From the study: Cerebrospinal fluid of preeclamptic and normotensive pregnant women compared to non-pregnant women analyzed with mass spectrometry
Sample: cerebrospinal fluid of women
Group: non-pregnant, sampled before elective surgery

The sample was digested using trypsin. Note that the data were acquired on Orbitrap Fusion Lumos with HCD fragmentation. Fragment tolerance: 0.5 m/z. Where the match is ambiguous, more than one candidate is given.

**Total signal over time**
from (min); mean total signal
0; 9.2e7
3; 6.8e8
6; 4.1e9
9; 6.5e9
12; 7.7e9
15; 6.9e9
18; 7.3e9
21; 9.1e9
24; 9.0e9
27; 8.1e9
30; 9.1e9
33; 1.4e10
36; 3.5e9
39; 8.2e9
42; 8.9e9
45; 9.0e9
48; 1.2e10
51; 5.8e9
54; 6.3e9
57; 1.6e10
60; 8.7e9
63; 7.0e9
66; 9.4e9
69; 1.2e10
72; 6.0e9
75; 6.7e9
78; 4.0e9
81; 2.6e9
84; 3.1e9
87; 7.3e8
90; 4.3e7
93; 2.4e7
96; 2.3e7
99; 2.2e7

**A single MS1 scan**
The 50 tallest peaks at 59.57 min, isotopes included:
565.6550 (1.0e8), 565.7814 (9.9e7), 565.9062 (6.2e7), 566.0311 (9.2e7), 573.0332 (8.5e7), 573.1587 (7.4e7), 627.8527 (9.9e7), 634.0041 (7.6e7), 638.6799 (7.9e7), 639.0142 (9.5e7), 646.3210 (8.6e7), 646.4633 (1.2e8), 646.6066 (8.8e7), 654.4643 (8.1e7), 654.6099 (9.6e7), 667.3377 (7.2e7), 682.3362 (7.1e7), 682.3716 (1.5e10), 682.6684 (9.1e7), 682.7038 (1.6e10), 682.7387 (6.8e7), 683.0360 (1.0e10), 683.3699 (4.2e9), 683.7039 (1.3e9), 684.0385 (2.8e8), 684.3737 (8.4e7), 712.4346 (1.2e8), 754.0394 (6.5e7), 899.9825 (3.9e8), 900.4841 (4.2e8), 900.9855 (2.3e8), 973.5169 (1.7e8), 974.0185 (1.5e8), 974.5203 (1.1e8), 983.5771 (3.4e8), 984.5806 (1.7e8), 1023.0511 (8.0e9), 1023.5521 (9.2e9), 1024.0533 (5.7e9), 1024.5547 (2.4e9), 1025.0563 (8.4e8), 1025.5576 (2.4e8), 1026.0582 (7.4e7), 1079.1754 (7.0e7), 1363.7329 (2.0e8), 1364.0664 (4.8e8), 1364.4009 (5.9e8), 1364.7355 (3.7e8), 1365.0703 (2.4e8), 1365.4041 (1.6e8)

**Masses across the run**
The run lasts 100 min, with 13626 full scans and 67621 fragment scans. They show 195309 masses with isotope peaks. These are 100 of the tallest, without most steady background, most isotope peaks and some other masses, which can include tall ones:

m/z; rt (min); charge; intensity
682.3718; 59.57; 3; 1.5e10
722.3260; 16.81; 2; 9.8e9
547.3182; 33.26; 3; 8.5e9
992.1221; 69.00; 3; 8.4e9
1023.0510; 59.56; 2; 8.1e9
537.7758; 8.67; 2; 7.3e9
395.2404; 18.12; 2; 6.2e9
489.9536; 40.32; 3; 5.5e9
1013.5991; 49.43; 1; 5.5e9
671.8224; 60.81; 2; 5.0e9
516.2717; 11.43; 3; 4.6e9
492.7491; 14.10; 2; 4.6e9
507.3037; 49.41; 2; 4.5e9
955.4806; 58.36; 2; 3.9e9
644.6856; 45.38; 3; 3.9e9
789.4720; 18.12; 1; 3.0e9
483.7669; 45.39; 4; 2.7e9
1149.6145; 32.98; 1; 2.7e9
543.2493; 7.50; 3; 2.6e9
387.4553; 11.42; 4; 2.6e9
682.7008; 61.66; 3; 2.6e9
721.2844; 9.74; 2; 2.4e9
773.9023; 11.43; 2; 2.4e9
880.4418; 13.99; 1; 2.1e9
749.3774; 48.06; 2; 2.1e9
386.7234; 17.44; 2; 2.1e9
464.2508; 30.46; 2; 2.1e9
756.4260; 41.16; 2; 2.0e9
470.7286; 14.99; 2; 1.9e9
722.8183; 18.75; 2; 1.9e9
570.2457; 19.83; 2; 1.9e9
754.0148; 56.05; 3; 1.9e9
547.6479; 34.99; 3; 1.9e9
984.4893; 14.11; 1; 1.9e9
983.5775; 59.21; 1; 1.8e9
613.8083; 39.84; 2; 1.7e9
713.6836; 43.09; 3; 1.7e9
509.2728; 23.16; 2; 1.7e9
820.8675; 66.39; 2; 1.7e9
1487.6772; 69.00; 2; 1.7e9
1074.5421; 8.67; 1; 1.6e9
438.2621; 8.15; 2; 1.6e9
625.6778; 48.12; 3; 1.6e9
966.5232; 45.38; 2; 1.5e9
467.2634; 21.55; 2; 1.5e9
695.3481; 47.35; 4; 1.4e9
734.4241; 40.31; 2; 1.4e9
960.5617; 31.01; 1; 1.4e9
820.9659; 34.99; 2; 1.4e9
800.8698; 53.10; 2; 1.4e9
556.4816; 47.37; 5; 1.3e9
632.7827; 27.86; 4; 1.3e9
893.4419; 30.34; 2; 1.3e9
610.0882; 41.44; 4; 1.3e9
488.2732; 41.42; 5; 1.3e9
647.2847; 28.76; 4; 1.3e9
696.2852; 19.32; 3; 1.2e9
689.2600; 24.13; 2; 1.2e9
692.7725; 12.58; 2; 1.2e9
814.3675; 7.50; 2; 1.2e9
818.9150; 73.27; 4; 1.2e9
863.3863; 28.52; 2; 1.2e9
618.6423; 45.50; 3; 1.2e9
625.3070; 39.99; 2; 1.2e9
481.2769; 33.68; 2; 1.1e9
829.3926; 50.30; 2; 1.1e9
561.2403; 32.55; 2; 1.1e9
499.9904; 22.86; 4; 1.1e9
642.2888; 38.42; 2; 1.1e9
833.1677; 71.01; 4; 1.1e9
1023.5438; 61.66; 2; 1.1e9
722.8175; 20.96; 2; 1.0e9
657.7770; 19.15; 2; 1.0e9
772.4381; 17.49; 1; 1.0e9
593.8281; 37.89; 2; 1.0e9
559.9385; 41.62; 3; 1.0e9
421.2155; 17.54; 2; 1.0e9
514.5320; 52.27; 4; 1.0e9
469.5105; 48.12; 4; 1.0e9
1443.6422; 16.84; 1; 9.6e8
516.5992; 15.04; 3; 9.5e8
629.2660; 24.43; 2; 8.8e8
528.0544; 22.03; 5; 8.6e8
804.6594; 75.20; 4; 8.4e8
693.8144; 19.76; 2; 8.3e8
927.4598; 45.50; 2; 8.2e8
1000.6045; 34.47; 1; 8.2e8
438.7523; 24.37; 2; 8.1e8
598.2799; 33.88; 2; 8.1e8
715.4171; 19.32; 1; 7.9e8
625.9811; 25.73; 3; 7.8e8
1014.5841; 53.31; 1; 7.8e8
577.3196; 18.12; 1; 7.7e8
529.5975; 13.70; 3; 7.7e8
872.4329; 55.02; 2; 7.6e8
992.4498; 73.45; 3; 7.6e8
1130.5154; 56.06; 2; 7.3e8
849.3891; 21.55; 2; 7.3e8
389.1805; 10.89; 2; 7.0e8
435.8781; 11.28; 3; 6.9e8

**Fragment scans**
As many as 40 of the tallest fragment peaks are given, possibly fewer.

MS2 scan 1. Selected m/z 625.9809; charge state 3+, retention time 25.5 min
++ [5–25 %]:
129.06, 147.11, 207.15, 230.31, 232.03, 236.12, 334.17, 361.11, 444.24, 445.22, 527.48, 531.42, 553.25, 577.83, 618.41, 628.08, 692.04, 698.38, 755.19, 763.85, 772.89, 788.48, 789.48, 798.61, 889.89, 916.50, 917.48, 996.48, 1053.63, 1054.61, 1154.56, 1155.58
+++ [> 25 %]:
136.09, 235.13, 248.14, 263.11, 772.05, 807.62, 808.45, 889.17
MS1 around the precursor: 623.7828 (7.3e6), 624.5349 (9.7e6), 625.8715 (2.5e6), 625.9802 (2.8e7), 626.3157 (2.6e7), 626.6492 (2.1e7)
Plausible peptides: {"VYAC(cam)EVTHQGLSSPVTK": "99%"}
Assignments: y_1-H2O 129.06, imm. Y 136.09, y_1 147.11, a_2 235.13, y_2 248.14, b_2 263.11, b_3 334.17, y_4 444.24, y_4 iso1 445.22, y_10++ 527.48, y_5 531.42, y_11++ 577.83, y_6 618.41, y_13++ 692.04, y_14++ 772.05, y_8 788.48, y_8 iso1 789.48, y_15-H2O++ 798.61, y_15++ 807.62, y_16++ 889.17, y_9 916.50, y_9 iso1 917.48, y_10 1053.63, y_10 iso1 1054.61, y_11 1154.56, y_11 iso1 1155.58

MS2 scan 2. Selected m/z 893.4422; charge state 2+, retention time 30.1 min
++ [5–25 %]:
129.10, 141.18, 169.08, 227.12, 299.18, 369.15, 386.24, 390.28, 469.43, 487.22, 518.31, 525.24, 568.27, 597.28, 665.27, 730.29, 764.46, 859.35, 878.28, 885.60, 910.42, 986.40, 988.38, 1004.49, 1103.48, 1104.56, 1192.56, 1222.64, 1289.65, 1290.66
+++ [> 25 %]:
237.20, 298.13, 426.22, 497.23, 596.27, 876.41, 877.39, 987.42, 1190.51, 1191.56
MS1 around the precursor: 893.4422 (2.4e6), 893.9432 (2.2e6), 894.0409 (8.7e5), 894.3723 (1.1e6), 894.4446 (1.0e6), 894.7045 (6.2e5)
Plausible peptides: {"APEAQVSVQPNFQQDK": "99%"}
Assignments: y_1-H2O 129.10, a_2 141.18, b_2 169.08, b_3 298.13, b_4 369.15, y_3 390.28, b_5 497.23, y_4 518.31, a_6 568.27, b_6 596.27, b_6 iso1 597.28, y_5 or b_7-H2O 665.27, b_8-H2O 764.46, y_7-NH3 859.35, y_7 876.41, y_7 iso1 877.39, b_9 910.42, y_8-H2O 986.40, y_8-NH3 987.42, y_8-NH3 iso1 988.38, y_8 1004.49, y_9 1103.48, y_10 1190.51, y_10 iso1 1191.56, y_11 1289.65, y_11 iso1 1290.66

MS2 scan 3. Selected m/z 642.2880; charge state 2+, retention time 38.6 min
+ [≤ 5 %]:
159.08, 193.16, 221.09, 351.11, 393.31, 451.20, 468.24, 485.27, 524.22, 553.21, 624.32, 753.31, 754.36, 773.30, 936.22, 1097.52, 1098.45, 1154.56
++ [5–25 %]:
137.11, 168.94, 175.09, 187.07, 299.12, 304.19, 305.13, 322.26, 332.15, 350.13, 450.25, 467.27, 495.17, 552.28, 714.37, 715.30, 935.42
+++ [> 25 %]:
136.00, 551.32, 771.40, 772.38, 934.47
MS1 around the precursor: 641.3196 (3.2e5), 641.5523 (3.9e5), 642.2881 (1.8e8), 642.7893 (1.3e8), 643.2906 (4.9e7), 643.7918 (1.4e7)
Plausible peptides: {"EGYYGYTGAFR": "99%"}
Assignments: imm. Y 136.00, a_2 159.08, b_2-H2O 168.94, y_1 175.09, b_2 187.07, y_2-H2O 304.19, b_3-H2O 332.15, b_3 350.13, b_3 iso1 351.11, y_3 393.31, y_4 450.25, y_4 iso1 451.20, a_4 485.27, b_4-H2O 495.17, y_5 551.32, y_5 iso1 552.28, y_6 714.37, y_7-H2O 753.31, y_7 771.40, y_7 iso1 772.38, y_8 934.47, y_8 iso1 935.42, y_9 1097.52, y_9 iso1 1098.45, y_10 1154.56

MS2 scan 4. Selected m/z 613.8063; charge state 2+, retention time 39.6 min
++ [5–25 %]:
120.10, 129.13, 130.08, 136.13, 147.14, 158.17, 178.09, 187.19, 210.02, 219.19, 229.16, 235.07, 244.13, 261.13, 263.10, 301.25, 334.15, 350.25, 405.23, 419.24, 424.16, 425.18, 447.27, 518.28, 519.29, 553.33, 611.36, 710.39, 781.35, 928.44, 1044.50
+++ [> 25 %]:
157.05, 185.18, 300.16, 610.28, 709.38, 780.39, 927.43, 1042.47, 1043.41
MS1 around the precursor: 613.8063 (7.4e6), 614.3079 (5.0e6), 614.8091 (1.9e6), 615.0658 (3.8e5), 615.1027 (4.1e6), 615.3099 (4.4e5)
Plausible peptides: {"ALDFAVGEYNK": "99%"}
Assignments: imm. F 120.10, y_1-H2O 129.13, imm. Y 136.13, y_1 147.14, a_2 157.05, b_2 185.18, y_2-NH3 244.13, y_2 261.13, b_3 300.16, a_4 419.24, y_3 424.16, y_3 iso1 425.18, b_4 447.27, b_5 518.28, y_4 553.33, y_5 610.28, y_5 iso1 611.36, y_6 709.38, y_6 iso1 710.39, y_7 780.39, y_7 iso1 781.35, y_8 927.43, y_8 iso1 928.44, y_9 1042.47, y_9 iso1 1043.41

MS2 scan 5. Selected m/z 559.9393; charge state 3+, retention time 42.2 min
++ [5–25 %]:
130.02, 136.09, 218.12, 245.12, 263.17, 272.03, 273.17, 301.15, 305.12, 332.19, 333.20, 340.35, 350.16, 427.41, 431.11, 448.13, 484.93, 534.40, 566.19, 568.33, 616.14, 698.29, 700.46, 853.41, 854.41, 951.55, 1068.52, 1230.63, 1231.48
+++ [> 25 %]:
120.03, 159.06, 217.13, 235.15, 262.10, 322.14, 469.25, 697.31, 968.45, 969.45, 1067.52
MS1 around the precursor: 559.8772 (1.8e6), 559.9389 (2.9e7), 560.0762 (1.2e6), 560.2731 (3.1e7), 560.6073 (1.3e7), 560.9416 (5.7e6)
Plausible peptides: {"FNWYVDGVEVHNAK": "99%"}
Assignments: imm. F 120.03, y_1-NH3 130.02, imm. Y 136.09, imm. W 159.06, y_2 218.12, y_4++ 235.15, b_2-NH3 245.12, b_2 262.10, y_3 332.19, y_8++ 427.41, b_3-NH3 431.11, b_3 448.13, y_4 469.25, y_9++ 484.93, y_10++ 534.40, y_5 568.33, y_11++ 616.14, y_6 697.31, y_6 iso1 698.29, y_8 853.41, y_8 iso1 854.41, y_9 968.45, y_9 iso1 969.45, y_10 1067.52, y_10 iso1 1068.52, y_11 1230.63

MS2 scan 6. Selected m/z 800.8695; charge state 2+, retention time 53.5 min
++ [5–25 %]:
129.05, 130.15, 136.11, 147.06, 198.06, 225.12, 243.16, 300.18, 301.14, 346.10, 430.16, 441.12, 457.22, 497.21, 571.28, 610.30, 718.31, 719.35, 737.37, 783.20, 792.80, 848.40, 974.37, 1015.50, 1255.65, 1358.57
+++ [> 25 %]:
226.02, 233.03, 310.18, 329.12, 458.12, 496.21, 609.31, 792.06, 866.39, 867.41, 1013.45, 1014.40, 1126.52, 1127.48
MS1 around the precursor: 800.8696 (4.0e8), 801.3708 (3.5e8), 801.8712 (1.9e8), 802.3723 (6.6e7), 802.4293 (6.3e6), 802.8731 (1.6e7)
Plausible peptides: {"QNCELFEQLGEYK": "99%"}
Assignments: y_1-H2O 129.05, y_1-NH3 130.15, imm. Y 136.11, y_1 147.06, b_2-H2O 225.12, b_2-NH3 226.02, b_2 243.16, y_2 310.18, b_3-NH3 329.12, b_3 346.10, b_4-H2O 457.22, b_4-NH3 458.12, y_4 496.21, y_4 iso1 497.21, b_5-NH3 571.28, y_5 609.31, y_5 iso1 610.30, b_6-NH3 718.31, y_6 737.37, precursor-H2O++ 792.06, precursor-NH3++ 792.80, y_7-H2O 848.40, y_7 866.39, y_7 iso1 867.41, b_8-H2O 974.37, y_8 1013.45, y_8 iso1 1014.40, y_9 1126.52, y_9 iso1 1127.48, y_10 1255.65, y_11 1358.57

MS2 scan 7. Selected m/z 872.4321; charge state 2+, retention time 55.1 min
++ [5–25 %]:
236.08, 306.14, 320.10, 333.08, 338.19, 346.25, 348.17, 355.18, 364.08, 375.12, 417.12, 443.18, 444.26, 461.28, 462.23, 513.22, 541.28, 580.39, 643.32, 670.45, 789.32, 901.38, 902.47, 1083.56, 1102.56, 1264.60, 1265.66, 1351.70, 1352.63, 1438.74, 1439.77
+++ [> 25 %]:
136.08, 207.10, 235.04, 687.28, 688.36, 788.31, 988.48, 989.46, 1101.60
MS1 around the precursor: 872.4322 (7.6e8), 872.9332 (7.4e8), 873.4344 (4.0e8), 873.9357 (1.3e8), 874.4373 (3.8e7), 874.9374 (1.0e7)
Plausible peptides: {"YAASSYLSLTPEQWK": "99%"}
Assignments: a_2 207.10, b_2 235.04, b_3 306.14, y_2 333.08, b_4-H2O 375.12, y_3-H2O 443.18, y_3-NH3 444.26, y_3 461.28, b_5-H2O 462.23, b_6 643.32, y_5 687.28, y_5 iso1 688.36, y_6 788.31, y_6 iso1 789.32, y_7 901.38, y_7 iso1 902.47, y_8 988.48, y_8 iso1 989.46, y_9-H2O 1083.56, y_9 1101.60, y_9 iso1 1102.56, y_10 1264.60, y_10 iso1 1265.66, y_11 1351.70, y_11 iso1 1352.63, y_12 1438.74, y_12 iso1 1439.77

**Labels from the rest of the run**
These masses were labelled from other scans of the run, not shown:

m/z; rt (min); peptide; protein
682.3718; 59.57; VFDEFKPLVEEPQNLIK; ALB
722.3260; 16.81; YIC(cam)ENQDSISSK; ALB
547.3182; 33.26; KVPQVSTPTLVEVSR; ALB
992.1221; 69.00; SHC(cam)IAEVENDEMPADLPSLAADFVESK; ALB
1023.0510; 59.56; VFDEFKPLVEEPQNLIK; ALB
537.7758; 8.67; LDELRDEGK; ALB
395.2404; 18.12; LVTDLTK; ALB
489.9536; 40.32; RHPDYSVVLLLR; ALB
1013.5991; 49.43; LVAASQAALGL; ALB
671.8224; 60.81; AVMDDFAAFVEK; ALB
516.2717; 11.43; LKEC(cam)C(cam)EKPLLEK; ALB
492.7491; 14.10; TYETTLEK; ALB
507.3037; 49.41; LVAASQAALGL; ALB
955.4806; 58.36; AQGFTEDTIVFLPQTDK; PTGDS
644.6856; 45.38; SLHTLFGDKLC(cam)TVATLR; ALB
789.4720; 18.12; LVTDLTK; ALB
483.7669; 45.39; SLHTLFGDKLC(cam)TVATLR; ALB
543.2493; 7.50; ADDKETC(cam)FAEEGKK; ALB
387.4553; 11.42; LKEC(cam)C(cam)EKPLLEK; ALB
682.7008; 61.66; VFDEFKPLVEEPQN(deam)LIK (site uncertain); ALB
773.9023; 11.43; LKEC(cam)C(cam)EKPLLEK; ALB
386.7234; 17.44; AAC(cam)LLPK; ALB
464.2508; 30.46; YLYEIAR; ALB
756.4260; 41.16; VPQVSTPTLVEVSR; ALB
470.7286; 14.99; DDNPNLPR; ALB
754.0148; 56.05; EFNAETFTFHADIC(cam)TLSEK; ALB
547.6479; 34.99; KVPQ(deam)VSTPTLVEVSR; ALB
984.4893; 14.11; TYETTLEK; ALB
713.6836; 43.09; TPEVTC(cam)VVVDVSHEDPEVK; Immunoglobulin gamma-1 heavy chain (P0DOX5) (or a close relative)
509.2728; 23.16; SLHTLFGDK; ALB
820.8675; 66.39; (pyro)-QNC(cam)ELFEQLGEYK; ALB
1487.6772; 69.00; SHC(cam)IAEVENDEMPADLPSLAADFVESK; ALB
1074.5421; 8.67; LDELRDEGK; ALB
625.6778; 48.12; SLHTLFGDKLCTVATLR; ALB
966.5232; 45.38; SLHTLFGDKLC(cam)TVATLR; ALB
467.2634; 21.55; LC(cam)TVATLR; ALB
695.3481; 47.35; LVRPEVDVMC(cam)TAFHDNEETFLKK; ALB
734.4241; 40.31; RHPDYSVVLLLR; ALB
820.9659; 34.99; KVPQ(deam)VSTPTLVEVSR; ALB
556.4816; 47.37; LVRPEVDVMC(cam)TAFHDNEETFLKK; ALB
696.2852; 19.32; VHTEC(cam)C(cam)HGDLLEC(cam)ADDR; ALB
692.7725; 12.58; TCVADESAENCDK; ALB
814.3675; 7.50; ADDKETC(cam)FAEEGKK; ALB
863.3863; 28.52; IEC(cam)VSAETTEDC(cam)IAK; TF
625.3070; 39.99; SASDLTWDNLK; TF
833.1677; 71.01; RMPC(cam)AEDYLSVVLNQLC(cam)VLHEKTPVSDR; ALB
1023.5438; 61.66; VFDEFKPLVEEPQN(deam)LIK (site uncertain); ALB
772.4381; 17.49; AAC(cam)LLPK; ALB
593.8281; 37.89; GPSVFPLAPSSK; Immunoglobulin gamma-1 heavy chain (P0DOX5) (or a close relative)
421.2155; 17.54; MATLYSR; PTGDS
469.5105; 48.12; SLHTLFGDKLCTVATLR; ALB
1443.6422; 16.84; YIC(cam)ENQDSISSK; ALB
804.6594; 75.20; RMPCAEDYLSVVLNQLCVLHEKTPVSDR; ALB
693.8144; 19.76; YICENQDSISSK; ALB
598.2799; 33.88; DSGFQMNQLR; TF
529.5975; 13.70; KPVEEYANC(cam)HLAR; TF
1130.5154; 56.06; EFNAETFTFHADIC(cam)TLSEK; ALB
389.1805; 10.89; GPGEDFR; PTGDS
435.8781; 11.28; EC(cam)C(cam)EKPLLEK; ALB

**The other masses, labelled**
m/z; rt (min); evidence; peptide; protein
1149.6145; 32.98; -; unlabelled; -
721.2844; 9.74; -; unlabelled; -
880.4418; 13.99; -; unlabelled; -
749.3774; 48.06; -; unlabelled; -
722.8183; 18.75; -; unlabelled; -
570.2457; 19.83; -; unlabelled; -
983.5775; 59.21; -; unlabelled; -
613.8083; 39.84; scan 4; ALDFAVGEYNK; CST3
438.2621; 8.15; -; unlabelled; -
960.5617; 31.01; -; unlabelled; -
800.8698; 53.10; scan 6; QNCELFEQLGEYK; ALB
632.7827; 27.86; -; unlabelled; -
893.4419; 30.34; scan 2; APEAQVSVQPNFQQDK; PTGDS
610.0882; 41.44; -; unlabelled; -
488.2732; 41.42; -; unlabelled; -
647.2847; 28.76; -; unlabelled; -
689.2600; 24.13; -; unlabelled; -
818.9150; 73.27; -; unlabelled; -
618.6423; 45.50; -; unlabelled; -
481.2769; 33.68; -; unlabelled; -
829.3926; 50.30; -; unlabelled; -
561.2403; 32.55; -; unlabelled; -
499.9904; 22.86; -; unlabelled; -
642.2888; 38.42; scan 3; EGYYGYTGAFR; TF
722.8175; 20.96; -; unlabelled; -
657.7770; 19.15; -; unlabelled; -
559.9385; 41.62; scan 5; FNWYVDGVEVHNAK; Immunoglobulin gamma-1 heavy chain (P0DOX5) (or a close relative)
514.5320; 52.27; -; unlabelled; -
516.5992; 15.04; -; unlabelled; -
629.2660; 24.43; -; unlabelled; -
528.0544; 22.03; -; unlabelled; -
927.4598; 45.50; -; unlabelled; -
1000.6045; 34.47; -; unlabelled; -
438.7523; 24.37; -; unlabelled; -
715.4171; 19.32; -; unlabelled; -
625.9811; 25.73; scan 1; VYAC(cam)EVTHQGLSSPVTK; IGKC (or a close relative)
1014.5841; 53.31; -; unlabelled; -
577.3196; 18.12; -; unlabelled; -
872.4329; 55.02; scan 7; YAASSYLSLTPEQWK; Immunoglobulin lambda-1 light chain (P0DOX8) (or a close relative)
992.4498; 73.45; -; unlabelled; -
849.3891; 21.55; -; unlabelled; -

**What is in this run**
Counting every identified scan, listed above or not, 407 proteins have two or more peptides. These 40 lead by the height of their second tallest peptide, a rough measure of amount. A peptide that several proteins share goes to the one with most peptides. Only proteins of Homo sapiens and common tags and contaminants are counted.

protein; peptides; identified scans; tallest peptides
Albumin (ALB, P02768); 312; 2589; 1.6e10 1.5e10 9.8e9
Prostaglandin-H2 D-isomerase (PTGDS, P41222); 34; 179; 4.0e9 3.9e9 1.3e9
Cystatin-C (CST3, P01034); 38; 191; 2.6e9 1.7e9 3.4e8
Serotransferrin (TF, P02787); 145; 531; 1.7e9 1.2e9 1.2e9
Immunoglobulin gamma-1 heavy chain (P0DOX5); 52; 188; 1.7e9 1.0e9 1.0e9
Apolipoprotein E (APOE, P02649); 37; 68; 6.4e8 6.2e8 5.6e8
Clusterin (CLU, P10909); 34; 65; 6.1e8 6.1e8 3.0e8
Trypsin (P00761, Sus scrofa), a common contaminant; 14; 59; 2.0e9 4.8e8 2.5e8
Immunoglobulin lambda-1 light chain (P0DOX8) (or a close relative); 16; 31; 7.6e8 4.8e8 7.4e7
Alpha-1-antitrypsin (SERPINA1, P01009); 33; 103; 4.2e8 3.9e8 2.2e8
Immunoglobulin heavy constant gamma 2 (IGHG2, P01859); 21; 59; 3.3e8 2.8e8 2.5e8
Hemoglobin subunit alpha (HBA1, P69905); 9; 29; 3.0e8 2.7e8 1.2e8
Immunoglobulin kappa constant (IGKC, P01834); 35; 151; 7.8e8 2.6e8 2.6e8
Apolipoprotein D (APOD, P05090); 12; 38; 2.8e8 2.5e8 2.5e8
Beta-2-microglobulin (B2M, P61769); 8; 19; 3.4e8 2.1e8 7.1e7
Hemopexin (HPX, P02790); 35; 86; 3.0e8 2.0e8 1.9e8
Complement C3 (C3, P01024); 125; 293; 2.4e8 1.6e8 1.4e8
Alpha-1-antichymotrypsin (SERPINA3, P01011); 24; 41; 1.6e8 1.5e8 1.2e8
Alpha-2-HS-glycoprotein (AHSG, P02765); 18; 70; 1.4e8 1.4e8 9.2e7
Alpha-1-acid glycoprotein 1 (ORM1, P02763); 19; 48; 2.3e8 1.4e8 1.4e8
Dickkopf-related protein 3 (DKK3, Q9UBP4); 23; 58; 1.6e8 1.3e8 1.0e8
Haptoglobin (HP, P00738); 34; 77; 1.6e8 1.2e8 1.2e8
Gelsolin (GSN, P06396); 51; 109; 1.5e8 1.0e8 8.6e7
Secretogranin-1 (CHGB, P05060); 72; 143; 1.3e8 8.7e7 7.7e7
Pigment epithelium-derived factor (SERPINF1, P36955); 28; 39; 1.2e8 8.7e7 7.8e7
Amyloid beta precursor like protein 1 (APLP1, P51693); 27; 64; 9.0e7 8.6e7 3.7e7
Hemoglobin subunit beta (HBB, P68871); 7; 8; 2.0e8 8.4e7 7.5e7
Vitamin D-binding protein (GC, P02774); 38; 89; 1.8e8 8.0e7 7.8e7
Osteopontin (SPP1, P10451); 15; 43; 8.9e7 7.6e7 3.3e7
Angiotensinogen (AGT, P01019); 20; 53; 8.5e7 7.5e7 6.4e7
Transthyretin (TTR, P02766); 11; 23; 9.0e7 7.4e7 3.7e7
Immunoglobulin kappa variable 3-20 (IGKV3-20, P01619); 6; 11; 8.5e7 7.3e7 7.2e6
Complement C4-A (C4A, P0C0L4); 76; 131; 7.7e7 7.2e7 6.0e7
Kallikrein-6 (KLK6, Q92876); 16; 39; 1.1e8 7.1e7 4.5e7
Alpha-1-acid glycoprotein 2 (ORM2, P19652); 6; 21; 1.5e8 7.1e7 4.4e7
Alpha-2-macroglobulin (A2M, P01023); 76; 152; 8.6e7 6.9e7 6.8e7
Apolipoprotein A-I (APOA1, P02647); 20; 35; 1.9e8 6.8e7 5.5e7
Immunoglobulin heavy constant alpha 1 (IGHA1, P01876); 16; 47; 9.9e7 6.5e7 5.5e7
Ceruloplasmin (CP, P00450); 53; 105; 9.9e7 6.4e7 6.2e7
Antithrombin-III (SERPINC1, P01008); 29; 49; 6.6e7 6.4e7 4.7e7